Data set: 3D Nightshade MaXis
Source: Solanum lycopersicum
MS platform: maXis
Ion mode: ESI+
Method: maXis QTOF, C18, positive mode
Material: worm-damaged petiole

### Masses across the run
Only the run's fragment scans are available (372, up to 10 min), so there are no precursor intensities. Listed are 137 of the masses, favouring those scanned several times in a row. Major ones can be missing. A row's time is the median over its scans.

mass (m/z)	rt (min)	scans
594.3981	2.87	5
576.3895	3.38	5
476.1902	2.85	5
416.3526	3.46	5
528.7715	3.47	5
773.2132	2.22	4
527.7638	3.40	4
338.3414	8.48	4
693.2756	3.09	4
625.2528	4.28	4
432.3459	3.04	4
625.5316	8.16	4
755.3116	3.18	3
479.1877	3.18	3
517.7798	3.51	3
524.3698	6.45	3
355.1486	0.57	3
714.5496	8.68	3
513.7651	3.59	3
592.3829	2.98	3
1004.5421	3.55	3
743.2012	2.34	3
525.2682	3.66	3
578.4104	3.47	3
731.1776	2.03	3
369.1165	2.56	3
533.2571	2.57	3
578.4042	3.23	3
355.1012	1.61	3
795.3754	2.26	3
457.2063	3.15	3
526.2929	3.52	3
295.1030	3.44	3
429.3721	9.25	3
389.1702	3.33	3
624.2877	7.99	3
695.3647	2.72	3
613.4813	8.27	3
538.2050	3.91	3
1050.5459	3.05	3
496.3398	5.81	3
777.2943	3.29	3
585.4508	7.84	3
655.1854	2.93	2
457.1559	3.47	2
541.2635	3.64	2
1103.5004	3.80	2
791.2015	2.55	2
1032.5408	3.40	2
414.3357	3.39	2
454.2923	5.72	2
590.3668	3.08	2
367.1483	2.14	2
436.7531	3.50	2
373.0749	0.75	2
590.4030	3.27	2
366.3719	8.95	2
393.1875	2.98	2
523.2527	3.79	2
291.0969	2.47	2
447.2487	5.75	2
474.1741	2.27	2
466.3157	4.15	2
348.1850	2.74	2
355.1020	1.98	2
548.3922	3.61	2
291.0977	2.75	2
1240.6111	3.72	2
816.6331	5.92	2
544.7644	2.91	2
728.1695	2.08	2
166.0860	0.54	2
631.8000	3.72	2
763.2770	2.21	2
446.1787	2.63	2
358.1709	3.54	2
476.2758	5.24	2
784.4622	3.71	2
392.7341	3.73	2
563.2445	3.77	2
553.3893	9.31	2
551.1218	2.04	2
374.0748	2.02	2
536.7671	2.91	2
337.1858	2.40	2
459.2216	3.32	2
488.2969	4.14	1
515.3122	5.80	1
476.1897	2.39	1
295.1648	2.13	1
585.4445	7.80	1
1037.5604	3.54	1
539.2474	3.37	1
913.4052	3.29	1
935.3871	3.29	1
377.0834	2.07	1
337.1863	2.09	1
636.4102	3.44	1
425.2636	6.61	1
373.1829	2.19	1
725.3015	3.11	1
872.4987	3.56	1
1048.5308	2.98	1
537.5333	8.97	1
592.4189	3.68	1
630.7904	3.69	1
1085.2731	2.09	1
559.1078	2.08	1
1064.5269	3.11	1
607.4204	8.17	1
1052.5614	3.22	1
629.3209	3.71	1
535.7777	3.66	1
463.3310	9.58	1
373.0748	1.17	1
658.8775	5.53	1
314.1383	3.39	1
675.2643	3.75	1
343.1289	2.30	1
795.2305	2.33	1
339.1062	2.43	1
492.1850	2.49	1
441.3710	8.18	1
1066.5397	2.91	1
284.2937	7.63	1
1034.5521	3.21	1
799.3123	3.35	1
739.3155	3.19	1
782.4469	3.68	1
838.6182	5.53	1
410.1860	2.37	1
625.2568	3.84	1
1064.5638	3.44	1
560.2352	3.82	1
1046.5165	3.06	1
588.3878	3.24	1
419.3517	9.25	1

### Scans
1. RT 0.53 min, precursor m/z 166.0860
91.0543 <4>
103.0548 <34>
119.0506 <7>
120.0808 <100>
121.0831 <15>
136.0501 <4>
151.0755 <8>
Putatively Phenylalanine (C9H11NO2, [M+H]+): NC(Cc1ccccc1)C(=O)O. Compound class: Organic acids and derivatives / Carboxylic acids and derivatives.
Peak assignments:
- 91.0543 = C7H7+ loss of C2H5NO2
- 103.0548 = C8H7+ loss of CH5NO2
- 120.0808 = C8H10N+ loss of CH2O2

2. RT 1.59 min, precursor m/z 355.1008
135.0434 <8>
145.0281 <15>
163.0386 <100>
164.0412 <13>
Putatively Chlorogenic Acid (C16H18O9, [M+H]+): O=C(C=Cc1ccc(O)c(O)c1)OC1CC(O)(C(=O)O)CC(O)C1O The isomer Cryptochlorogenic acid (O=C(C=Cc1ccc(O)c(O)c1)OC1C(O)CC(O)(C(=O)O)CC1O) fits about as well. Belongs to Organic oxygen compounds > Organooxygen compounds.
Peak assignments:
- 135.0434 = C8H7O2+
- 145.0281 = C9H5O2+
- 163.0386 = C9H7O3+

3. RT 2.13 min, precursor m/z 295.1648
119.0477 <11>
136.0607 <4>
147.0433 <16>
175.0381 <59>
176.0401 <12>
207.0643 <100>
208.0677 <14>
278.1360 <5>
[M+H]+ of C15H22N2O4, probably Sinapoylputrescine, COc1cc(C=CC(=O)NCCCCN)cc(OC)c1O. (p = 0.77).
Possible structures for C15H22N2O4 [M+H]+ (probability):
- Sinapoylputrescine, COc1cc(C=CC(=O)NCCCCN)cc(OC)c1O (77%)
- something else (23%)
Peak assignments:
- 136.0607 = C4H10NO4+
- 147.0433 = C9H7O2+ coumaroyl acylium
- 207.0643 = C11H11O4+ (*C(=O)C=Cc1cc(OC)c(O)c(OC)c1)

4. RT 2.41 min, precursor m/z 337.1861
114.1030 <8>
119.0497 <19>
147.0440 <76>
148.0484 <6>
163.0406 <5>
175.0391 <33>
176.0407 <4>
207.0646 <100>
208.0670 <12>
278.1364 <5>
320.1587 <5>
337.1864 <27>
[M+H]+ of C16H24N4O4; best candidate, uncertain: Sinapoylagmatine, COc1cc(C=CC(=O)NCCCCN=C(N)N)cc(OC)c1O. (p = 0.65). Class: Cinnamic acids and derivatives.
Possible structures for C16H24N4O4 [M+H]+ (probability):
- Sinapoylagmatine, COc1cc(C=CC(=O)NCCCCN=C(N)N)cc(OC)c1O (65%)
- something else (35%)
Peak assignments:
- 114.1030 = C5H12N3+
- 119.0497 = C8H7O+
- 147.0440 = C9H7O2+
- 175.0391 = C10H7O3+
- 207.0646 = C11H11O4+
- 320.1587 = C16H22N3O4+ loss of NH3
- 337.1864 = C16H25N4O4+ precursor

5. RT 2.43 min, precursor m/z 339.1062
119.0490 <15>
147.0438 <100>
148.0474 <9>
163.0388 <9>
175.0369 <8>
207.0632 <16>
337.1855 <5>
[M+H]+ of C16H18O8; a weak lead is 4-P-Coumaroylquinic acid, O=C(C=Cc1ccc(O)cc1)OC1C(O)CC(O)(C(=O)O)CC1O or something close to it. (p = 0.56).
Peak assignments:
- 119.0490 = C8H7O+
- 147.0438 = C9H7O2+
- 163.0388 = C9H7O3+

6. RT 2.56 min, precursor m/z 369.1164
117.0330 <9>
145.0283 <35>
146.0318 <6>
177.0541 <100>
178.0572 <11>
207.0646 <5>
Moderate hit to 4-Feruloylquinic acid, OC1(C(=O)O)CC(O)C(OC(=O)C=Cc2ccc(O)c(OC)c2)C(O)C1; C17H20O9 as [M+H]+. The formula is firmer than the structure. The spectrum does not separate it from Methyl chlorogenate (COC(=O)C1(O)CC(O)C(O)C(OC(=O)C=Cc2ccc(O)c(O)c2)C1). (Organooxygen compounds).
Peak assignments:
- 117.0330 = C8H5O+
- 145.0283 = C9H5O2+
- 177.0541 = C10H9O3+

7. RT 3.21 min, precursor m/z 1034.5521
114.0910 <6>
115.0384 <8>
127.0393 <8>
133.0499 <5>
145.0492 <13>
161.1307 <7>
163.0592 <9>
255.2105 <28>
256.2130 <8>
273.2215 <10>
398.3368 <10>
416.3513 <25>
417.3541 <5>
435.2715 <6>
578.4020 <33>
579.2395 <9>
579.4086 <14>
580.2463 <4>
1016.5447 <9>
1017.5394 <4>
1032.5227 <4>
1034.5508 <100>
Likely Tomatine, CC1CCC2(NC1)OC1CC3C4CCC5CC(OC6OC(CO)C(OC7OC(CO)C(O)C(OC8OCC(O)C(O)C8O)C7OC7OC(CO)C(O)C(O)C7O)C(O)C6O)CCC5(C)C4CCC3(C)C1C2C or a close isomer (C50H83NO21, [M+H]+). (p = 0.81). Class: Steroids and steroid derivatives.
Peak assignments:
- 114.0910 = C6H12NO+
- 115.0384 = C5H7O3+
- 127.0393 = C6H7O3+
- 133.0499 = C5H9O4+
- 145.0492 = C6H9O4+
- 163.0592 = C6H11O5+
- 255.2105 = C19H27+
- 273.2215 = C19H29O+
- 416.3513 = C27H46NO2+
- 435.2715 = C25H39O6+
- 578.4020 = C33H56NO7+
- 579.2395 = C29H39O12+
- 579.4086 = C30H59O10+
- 580.2463 = C21H42NO17+
- 1016.5447 = C50H82NO20+ loss of H2O
- 1034.5508 = C50H84NO21+ precursor

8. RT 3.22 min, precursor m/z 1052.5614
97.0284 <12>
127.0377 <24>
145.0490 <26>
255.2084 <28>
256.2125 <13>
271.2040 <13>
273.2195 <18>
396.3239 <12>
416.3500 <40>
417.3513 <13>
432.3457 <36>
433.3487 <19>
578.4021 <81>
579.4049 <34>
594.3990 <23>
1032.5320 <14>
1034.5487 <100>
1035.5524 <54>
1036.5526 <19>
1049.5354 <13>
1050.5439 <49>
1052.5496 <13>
Likely CC(CN)CCC1(O)OC2CC3C4CCC5CC(OC6OC(CO)C(OC7OC(CO)C(O)C(OC8OCC(O)C(O)C8O)C7OC7OC(CO)C(O)C(O)C7O)C(O)C6O)CCC5(C)C4CCC3(C)C2C1C or a close isomer (C50H85NO22, [M+H]+). (p = 0.77). Class: Steroids and steroid derivatives.
Peak assignments:
- 97.0284 = C5H5O2+
- 145.0490 = C6H9O4+
- 271.2040 = C19H27O+
- 273.2195 = C19H29O+
- 396.3239 = C27H42NO+
- 416.3500 = C27H46NO2+
- 432.3457 = C27H46NO3+
- 594.3990 = C33H56NO8+
- 1034.5487 = C50H84NO21+ loss of H2O
- 1035.5524 = C50H85NO21+•

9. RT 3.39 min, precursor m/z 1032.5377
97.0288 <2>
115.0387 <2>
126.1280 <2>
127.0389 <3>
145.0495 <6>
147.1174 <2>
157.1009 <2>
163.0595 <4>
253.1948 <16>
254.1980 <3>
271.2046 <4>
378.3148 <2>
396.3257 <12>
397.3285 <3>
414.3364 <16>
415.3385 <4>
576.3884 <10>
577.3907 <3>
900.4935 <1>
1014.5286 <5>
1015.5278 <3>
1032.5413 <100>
Likely Dehydrotomatine, CC1CCC2(NC1)OC1CC3C4CC=C5CC(OC6OC(CO)C(OC7OC(CO)C(O)C(OC8OCC(O)C(O)C8O)C7OC7OC(CO)C(O)C(O)C7O)C(O)C6O)CCC5(C)C4CCC3(C)C1C2C or a close isomer (C50H81NO21, [M+H]+). (p = 0.76). Class: Steroids and steroid derivatives.
Possible structures for C50H81NO21 [M+H]+ (probability):
- Dehydrotomatine, CC1CCC2(NC1)OC1CC3C4CC=C5CC(OC6OC(CO)C(OC7OC(CO)C(O)C(OC8OCC(O)C(O)C8O)C7OC7OC(CO)C(O)C(O)C7O)C(O)C6O)CCC5(C)C4CCC3(C)C1C2C (44%)
- something else (56%)
Peak assignments:
- 97.0288 = C5H5O2+
- 115.0387 = C5H7O3+
- 126.1280 = C8H16N+
- 127.0389 = C6H7O3+
- 145.0495 = C6H9O4+
- 147.1174 = C11H15+
- 157.1009 = C12H13+
- 163.0595 = C6H11O5+
- 253.1948 = C19H25+
- 271.2046 = C19H27O+
- 378.3148 = C27H40N+
- 396.3257 = C27H42NO+
- 414.3364 = C27H44NO2+
- 576.3884 = C33H54NO7+
- 900.4935 = C45H74NO17+
- 1014.5286 = C50H80NO20+ loss of H2O
- 1015.5278 = C50H81NO20+•
- 1032.5413 = C50H82NO21+ precursor

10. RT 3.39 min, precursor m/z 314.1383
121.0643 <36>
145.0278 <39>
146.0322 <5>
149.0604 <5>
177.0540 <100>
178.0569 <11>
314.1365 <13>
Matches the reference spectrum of feruloyltyramine. Formula C18H19NO4, ion [M+H]+, structure COc1cc(C=CC(O)=NCCc2ccc(O)cc2)ccc1O. Compound class: Benzenoids > Phenols.
Peak assignments:
- 121.0643 = C8H9O+ (*CCc1ccc(O)cc1)
- 145.0278 = C9H5O2+
- 177.0540 = C10H9O3+
- 314.1365 = C18H20NO4+ precursor

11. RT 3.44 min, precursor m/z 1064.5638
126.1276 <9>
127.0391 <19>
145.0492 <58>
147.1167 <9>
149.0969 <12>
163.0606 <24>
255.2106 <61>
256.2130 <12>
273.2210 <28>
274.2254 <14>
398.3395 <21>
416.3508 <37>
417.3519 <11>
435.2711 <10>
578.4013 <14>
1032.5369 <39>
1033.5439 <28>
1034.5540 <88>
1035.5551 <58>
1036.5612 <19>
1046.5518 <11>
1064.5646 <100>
[M+H]+ of C51H85NO22; a weak lead is CC1CCC2(NC1)OC1CC3C4CCC5CC(OC6OC(CO)C(OC7OC(CO)C(O)C(OC8OC(CO)C(O)C(O)C8O)C7OC7OC(CO)C(O)C(O)C7O)C(O)C6O)CCC5(C)C4CCC3(C)C1C2C or something close to it. (p = 0.51). Class: Steroids and steroid derivatives.
Possible structures for C51H85NO22 [M+H]+ (probability):
- CC1CCC2(NC1)OC1CC3C4CCC5CC(OC6OC(CO)C(OC7OC(CO)C(O)C(OC8OC(CO)C(O)C(O)C8O)C7OC7OC(CO)C(O)C(O)C7O)C(O)C6O)CCC5(C)C4CCC3(C)C1C2C (25%)
- CC1CCC2(NC1)OC1CC3C4CCC5CC(OC6OC(CO)C(OC7OC(CO)C(O)C(OC8OC(CO)C(O)C(O)C8OC8OC(CO)C(O)C(O)C8O)C7O)C(O)C6O)CCC5(C)C4CCC3(C)C1C2C (6%)
- something else (69%)
Peak assignments:
- 126.1276 = C8H16N+
- 127.0391 = C6H7O3+
- 145.0492 = C6H9O4+
- 147.1167 = C11H15+
- 149.0969 = C10H13O+
- 163.0606 = C6H11O5+
- 255.2106 = C19H27+
- 273.2210 = C19H29O+
- 398.3395 = C27H44NO+
- 416.3508 = C27H46NO2+
- 435.2711 = C25H39O6+
- 1032.5369 = C50H82NO21+ loss of CH4O
- 1033.5439 = C50H83NO21+•
- 1034.5540 = C50H84NO21+ loss of CH2O
- 1035.5551 = C50H85NO21+•
- 1046.5518 = C51H84NO21+ loss of H2O
- 1064.5646 = C51H86NO22+ precursor

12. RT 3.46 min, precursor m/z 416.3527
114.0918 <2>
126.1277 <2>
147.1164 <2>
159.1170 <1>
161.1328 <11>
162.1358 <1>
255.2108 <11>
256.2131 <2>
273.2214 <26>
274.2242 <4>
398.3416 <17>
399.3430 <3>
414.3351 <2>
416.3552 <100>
C27H45NO2, seen as [M+H]+. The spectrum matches Tomatidine, CC1CCC2(NC1)OC1CC3C4CCC5CC(O)CCC5(C)C4CCC3(C)C1C2C (MSI level 2). (Lipids and lipid-like molecules / Steroids and steroid derivatives).
Peak assignments:
- 114.0918 = C6H12NO+
- 126.1277 = C8H16N+
- 147.1164 = C11H15+
- 159.1170 = C12H15+
- 161.1328 = C12H17+
- 255.2108 = C19H27+
- 273.2214 = C19H29O+
- 398.3416 = C27H44NO+ loss of H2O
- 416.3552 = C27H46NO2+ precursor

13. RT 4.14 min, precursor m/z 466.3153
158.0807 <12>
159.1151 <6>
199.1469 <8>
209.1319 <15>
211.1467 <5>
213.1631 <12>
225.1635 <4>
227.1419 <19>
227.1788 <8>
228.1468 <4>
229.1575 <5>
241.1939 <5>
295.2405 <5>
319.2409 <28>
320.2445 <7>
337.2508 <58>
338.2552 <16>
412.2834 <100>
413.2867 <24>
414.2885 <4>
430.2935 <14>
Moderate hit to glycocholic acid, CC(CCC(=O)NCC(=O)O)C1CCC2C3C(O)CC4CC(O)CCC4(C)C3CC(O)C12C; C26H43NO6 as [M+H]+. The formula is firmer than the structure. Could also be glycohyocholic acid (CC(CCC(=O)NCC(=O)O)C1CCC2C3C(O)C(O)C4CC(O)CCC4(C)C3CCC12C). (Lipids and lipid-like molecules / Steroids and steroid derivatives).
Peak assignments:
- 158.0807 = C7H12NO3+
- 199.1469 = C15H19+
- 209.1319 = C16H17+
- 211.1467 = C16H19+
- 213.1631 = C16H21+
- 225.1635 = C17H21+
- 227.1419 = C16H19O+
- 227.1788 = C17H23+
- 229.1575 = C16H21O+
- 241.1939 = C18H25+
- 319.2409 = C24H31+
- 337.2508 = C24H33O+
- 412.2834 = C26H38NO3+ loss of 3 H2O
- 430.2935 = C26H40NO4+ loss of 2 H2O

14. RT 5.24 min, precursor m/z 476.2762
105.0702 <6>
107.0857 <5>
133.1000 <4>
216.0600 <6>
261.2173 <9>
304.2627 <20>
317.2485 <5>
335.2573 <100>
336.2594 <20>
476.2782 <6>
Fragments are those of a lysophosphatidylethanolamine. Mass fits LPE 18:3, C23H42NO7P, as [M+H]+.
Peak assignments:
- 105.0702 = C8H9+
- 107.0857 = C8H11+
- 133.1000 = C10H13+
- 304.2627 = C20H34NO+
- 317.2485 = C21H33O2+
- 335.2573 = C21H35O3+
- 476.2782 = C23H43NO7P+ precursor

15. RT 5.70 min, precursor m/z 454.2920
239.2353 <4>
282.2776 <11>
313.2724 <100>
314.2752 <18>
[M+H]+ of LPE 16:0, C21H44NO7P (rule-based lipid annotation).
Peak assignments:
- 239.2353 = C16H31O+
- 282.2776 = C18H36NO+
- 313.2724 = C19H37O3+

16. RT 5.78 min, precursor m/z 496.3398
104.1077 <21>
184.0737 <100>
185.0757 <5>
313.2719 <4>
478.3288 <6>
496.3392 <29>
[M+H]+ of LPC 16:0, C24H50NO7P (rule-based lipid annotation).
Peak assignments:
- 104.1077 = C5H14NO+
- 184.0737 = C5H15NO4P+
- 313.2719 = C19H37O3+
- 478.3288 = C24H49NO6P+ loss of H2O
- 496.3392 = C24H51NO7P+ precursor

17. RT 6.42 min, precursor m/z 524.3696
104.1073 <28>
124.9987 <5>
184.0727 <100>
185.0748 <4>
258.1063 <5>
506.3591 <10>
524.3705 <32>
Fragments are those of a lysophosphatidylcholine. Mass fits LPC 18:0, C26H54NO7P, as [M+H]+.
Peak assignments:
- 104.1073 = C5H14NO+
- 124.9987 = C2H6O4P+
- 184.0727 = C5H15NO4P+
- 506.3591 = C26H53NO6P+ loss of H2O
- 524.3705 = C26H55NO7P+ precursor

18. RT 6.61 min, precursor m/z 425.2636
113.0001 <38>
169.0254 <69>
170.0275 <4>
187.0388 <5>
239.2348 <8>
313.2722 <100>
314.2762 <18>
[M+H]+ of C20H41O7P; a weak lead is CCCCCCCCCCCCCCCC(=O)OCC(O)COP(=O)(O)OC or something close to it. (p = 0.62). Class: Glycerophospholipids.
Peak assignments:
- 113.0001 = CH6O4P+
- 169.0254 = C4H10O5P+
- 313.2722 = C19H37O3+

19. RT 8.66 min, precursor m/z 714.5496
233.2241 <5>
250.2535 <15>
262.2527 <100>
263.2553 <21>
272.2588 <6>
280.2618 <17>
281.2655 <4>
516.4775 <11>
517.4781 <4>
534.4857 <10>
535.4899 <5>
A weak lead: HexCer 34:2;O3, C40H75NO9, [M+H]+. (p = 0.53).
Peak assignments:
- 250.2535 = C17H32N+
- 262.2527 = C18H32N+
- 272.2588 = C16H34NO2+
- 280.2618 = C18H34NO+
- 516.4775 = C34H62NO2+
- 534.4857 = C34H64NO3+
- 535.4899 = C38H63O+

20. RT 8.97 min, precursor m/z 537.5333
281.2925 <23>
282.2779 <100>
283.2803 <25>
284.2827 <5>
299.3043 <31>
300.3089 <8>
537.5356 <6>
[M+H]+ of C34H68N2O2; a weak lead is N-[2-(hexadecanoylamino)ethyl]hexadecanamide, CCCCCCCCCCCCCCCC(=O)NCCNC(=O)CCCCCCCCCCCCCCC or something close to it. (p = 0.68). Class: Fatty Acyls.
Peak assignments:
- 282.2779 = C18H36NO+
- 299.3043 = C18H39N2O+
- 537.5356 = C34H69N2O2+ precursor

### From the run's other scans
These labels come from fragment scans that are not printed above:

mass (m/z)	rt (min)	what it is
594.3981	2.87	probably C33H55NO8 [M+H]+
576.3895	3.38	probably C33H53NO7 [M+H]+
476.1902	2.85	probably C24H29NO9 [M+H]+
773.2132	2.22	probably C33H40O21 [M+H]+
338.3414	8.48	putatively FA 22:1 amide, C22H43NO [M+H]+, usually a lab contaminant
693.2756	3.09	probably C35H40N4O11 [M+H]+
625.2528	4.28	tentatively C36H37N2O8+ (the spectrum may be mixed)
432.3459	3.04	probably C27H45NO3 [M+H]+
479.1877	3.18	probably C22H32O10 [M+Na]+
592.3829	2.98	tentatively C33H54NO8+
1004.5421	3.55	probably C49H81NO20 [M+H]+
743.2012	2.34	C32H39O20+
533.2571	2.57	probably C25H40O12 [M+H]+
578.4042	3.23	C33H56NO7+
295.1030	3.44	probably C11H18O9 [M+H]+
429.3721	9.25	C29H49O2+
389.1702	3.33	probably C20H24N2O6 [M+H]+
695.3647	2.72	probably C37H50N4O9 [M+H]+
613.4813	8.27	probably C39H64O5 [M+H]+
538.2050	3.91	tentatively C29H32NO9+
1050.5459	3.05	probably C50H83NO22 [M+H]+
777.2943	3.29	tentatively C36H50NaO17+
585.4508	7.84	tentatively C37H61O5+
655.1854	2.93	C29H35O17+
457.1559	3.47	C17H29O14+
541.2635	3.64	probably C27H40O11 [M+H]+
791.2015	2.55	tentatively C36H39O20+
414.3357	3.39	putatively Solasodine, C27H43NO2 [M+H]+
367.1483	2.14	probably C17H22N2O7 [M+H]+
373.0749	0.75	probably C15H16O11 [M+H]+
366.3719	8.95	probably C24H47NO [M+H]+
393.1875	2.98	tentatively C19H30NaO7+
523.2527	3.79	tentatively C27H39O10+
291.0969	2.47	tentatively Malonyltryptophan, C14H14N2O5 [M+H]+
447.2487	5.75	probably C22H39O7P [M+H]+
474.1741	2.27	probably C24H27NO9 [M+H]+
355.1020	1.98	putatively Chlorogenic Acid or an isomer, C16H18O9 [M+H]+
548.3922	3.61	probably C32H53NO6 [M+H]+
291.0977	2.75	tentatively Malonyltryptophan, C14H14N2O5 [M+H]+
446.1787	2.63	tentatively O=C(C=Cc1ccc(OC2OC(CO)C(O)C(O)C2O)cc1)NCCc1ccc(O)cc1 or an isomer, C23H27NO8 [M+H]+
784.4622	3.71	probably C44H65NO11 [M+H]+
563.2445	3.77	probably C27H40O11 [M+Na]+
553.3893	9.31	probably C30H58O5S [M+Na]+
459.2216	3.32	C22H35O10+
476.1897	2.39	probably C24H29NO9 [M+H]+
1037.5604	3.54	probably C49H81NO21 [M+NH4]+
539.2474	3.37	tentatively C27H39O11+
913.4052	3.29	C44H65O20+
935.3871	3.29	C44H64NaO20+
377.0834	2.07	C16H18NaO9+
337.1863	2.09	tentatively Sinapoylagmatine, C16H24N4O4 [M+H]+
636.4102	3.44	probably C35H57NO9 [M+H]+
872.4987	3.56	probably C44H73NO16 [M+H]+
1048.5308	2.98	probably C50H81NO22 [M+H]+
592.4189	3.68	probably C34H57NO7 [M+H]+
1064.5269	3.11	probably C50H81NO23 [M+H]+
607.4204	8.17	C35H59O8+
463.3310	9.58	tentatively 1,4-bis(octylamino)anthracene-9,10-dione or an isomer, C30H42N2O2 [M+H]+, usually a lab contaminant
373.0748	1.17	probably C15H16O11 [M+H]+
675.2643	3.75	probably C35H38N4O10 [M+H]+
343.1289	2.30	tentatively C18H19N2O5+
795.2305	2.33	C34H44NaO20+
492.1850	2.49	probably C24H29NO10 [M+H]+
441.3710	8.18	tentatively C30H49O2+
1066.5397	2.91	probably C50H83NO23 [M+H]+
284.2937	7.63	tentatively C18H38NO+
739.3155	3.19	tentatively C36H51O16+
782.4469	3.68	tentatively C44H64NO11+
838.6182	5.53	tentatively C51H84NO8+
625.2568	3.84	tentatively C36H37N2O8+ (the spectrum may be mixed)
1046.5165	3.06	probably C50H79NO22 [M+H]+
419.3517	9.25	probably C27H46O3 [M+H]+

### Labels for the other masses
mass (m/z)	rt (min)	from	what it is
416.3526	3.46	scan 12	putatively Tomatidine, C27H45NO2 [M+H]+
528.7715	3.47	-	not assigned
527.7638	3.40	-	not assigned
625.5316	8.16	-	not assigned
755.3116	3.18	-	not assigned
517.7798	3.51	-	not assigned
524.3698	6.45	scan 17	LPC 18:0, C26H54NO7P [M+H]+
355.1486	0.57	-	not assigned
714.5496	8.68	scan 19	tentatively HexCer 34:2;O3, C40H75NO9 [M+H]+
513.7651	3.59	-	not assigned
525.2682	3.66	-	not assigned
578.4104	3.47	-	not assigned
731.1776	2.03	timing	probably [2M+Na]+ of the molecule that gives 355.1020 (putatively Chlorogenic Acid or an isomer)
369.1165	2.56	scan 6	tentatively 4-Feruloylquinic acid or an isomer, C17H20O9 [M+H]+
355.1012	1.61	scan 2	putatively Chlorogenic Acid or an isomer, C16H18O9 [M+H]+
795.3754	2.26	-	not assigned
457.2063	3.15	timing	probably [M+H]+ of the molecule that gives 479.1877 (C22H32O10)
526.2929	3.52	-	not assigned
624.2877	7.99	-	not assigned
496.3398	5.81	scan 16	LPC 16:0, C24H50NO7P [M+H]+
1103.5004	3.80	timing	probably [2M+Na]+ of the molecule that gives 563.2445 (C27H40O11)
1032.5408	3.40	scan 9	likely Dehydrotomatine or an isomer, C50H81NO21 [M+H]+
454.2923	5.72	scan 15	LPE 16:0, C21H44NO7P [M+H]+
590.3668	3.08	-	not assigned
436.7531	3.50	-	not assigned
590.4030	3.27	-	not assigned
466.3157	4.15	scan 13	tentatively glycocholic acid or an isomer, C26H43NO6 [M+H]+
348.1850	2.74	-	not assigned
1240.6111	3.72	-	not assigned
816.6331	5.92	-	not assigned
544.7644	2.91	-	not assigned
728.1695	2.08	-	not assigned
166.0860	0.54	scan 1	putatively Phenylalanine, C9H11NO2 [M+H]+
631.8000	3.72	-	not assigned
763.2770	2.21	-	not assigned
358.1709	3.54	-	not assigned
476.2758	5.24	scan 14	LPE 18:3, C23H42NO7P [M+H]+
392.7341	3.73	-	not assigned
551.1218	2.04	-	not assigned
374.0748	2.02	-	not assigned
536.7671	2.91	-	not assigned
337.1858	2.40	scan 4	tentatively Sinapoylagmatine, C16H24N4O4 [M+H]+
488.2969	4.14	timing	probably [M+Na]+ of the molecule that gives 466.3157 (tentatively glycocholic acid or an isomer)
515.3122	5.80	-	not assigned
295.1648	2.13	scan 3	likely Sinapoylputrescine, C15H22N2O4 [M+H]+
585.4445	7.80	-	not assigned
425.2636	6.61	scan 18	tentatively CCCCCCCCCCCCCCCC(=O)OCC(O)COP(=O)(O)OC or an isomer, C20H41O7P [M+H]+
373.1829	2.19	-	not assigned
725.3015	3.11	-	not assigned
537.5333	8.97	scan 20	tentatively N-[2-(hexadecanoylamino)ethyl]hexadecanamide or an isomer, C34H68N2O2 [M+H]+, usually a lab contaminant
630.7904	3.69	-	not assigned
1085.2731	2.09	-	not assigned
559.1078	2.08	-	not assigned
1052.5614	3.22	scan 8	likely CC(CN)CCC1(O)OC2CC3C4CCC5CC(OC6OC(CO)C(OC7OC(CO)C(O)C(OC8OCC(O)C(O)C8O)C7OC7OC(CO)C(O)C(O)C7O)C(O)C6O)CCC5(C)C4CCC3(C)C2C1C or an isomer, C50H85NO22 [M+H]+
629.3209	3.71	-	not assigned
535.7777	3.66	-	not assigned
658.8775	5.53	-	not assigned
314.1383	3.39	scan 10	putatively feruloyltyramine, C18H19NO4 [M+H]+
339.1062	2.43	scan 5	tentatively 4-P-Coumaroylquinic acid or an isomer, C16H18O8 [M+H]+
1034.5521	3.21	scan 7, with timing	likely Tomatine or an isomer, C50H83NO21 [M+H]+, though it may just be [M+H-H2O]+ of the molecule that gives 1052.5614 (C50H85NO22)
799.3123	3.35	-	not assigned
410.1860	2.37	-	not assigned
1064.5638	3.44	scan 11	tentatively CC1CCC2(NC1)OC1CC3C4CCC5CC(OC6OC(CO)C(OC7OC(CO)C(O)C(OC8OC(CO)C(O)C(O)C8O)C7OC7OC(CO)C(O)C(O)C7O)C(O)C6O)CCC5(C)C4CCC3(C)C1C2C or an isomer, C51H85NO22 [M+H]+
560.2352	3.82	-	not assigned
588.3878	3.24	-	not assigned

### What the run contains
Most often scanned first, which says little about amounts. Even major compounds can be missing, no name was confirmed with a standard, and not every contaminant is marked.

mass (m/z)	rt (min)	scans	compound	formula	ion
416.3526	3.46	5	putatively Tomatidine	C27H45NO2	[M+H]+
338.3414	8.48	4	putatively FA 22:1 amide, usually a lab contaminant	C22H43NO	[M+H]+
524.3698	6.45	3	LPC 18:0	C26H54NO7P	[M+H]+
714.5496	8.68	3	tentatively HexCer 34:2;O3	C40H75NO9	[M+H]+
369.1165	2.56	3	tentatively 4-Feruloylquinic acid or an isomer	C17H20O9	[M+H]+
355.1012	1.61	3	putatively Chlorogenic Acid or an isomer	C16H18O9	[M+H]+
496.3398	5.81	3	LPC 16:0	C24H50NO7P	[M+H]+
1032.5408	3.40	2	likely Dehydrotomatine or an isomer	C50H81NO21	[M+H]+
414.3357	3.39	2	putatively Solasodine	C27H43NO2	[M+H]+
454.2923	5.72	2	LPE 16:0	C21H44NO7P	[M+H]+
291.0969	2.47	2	tentatively Malonyltryptophan	C14H14N2O5	[M+H]+
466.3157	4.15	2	tentatively glycocholic acid or an isomer	C26H43NO6	[M+H]+
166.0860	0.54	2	putatively Phenylalanine	C9H11NO2	[M+H]+
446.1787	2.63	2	tentatively O=C(C=Cc1ccc(OC2OC(CO)C(O)C(O)C2O)cc1)NCCc1ccc(O)cc1 or an isomer	C23H27NO8	[M+H]+
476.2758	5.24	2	LPE 18:3	C23H42NO7P	[M+H]+
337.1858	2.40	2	tentatively Sinapoylagmatine	C16H24N4O4	[M+H]+
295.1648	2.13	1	likely Sinapoylputrescine	C15H22N2O4	[M+H]+
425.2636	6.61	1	tentatively CCCCCCCCCCCCCCCC(=O)OCC(O)COP(=O)(O)OC or an isomer	C20H41O7P	[M+H]+
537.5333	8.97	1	tentatively N-[2-(hexadecanoylamino)ethyl]hexadecanamide or an isomer, usually a lab contaminant	C34H68N2O2	[M+H]+
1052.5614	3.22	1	likely CC(CN)CCC1(O)OC2CC3C4CCC5CC(OC6OC(CO)C(OC7OC(CO)C(O)C(OC8OCC(O)C(O)C8O)C7OC7OC(CO)C(O)C(O)C7O)C(O)C6O)CCC5(C)C4CCC3(C)C2C1C or an isomer	C50H85NO22	[M+H]+
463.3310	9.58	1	tentatively 1,4-bis(octylamino)anthracene-9,10-dione or an isomer, usually a lab contaminant	C30H42N2O2	[M+H]+
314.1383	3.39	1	putatively feruloyltyramine	C18H19NO4	[M+H]+
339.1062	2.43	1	tentatively 4-P-Coumaroylquinic acid or an isomer	C16H18O8	[M+H]+
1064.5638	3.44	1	tentatively CC1CCC2(NC1)OC1CC3C4CCC5CC(OC6OC(CO)C(OC7OC(CO)C(O)C(OC8OC(CO)C(O)C(O)C8O)C7OC7OC(CO)C(O)C(O)C7O)C(O)C6O)CCC5(C)C4CCC3(C)C1C2C or an isomer	C51H85NO22	[M+H]+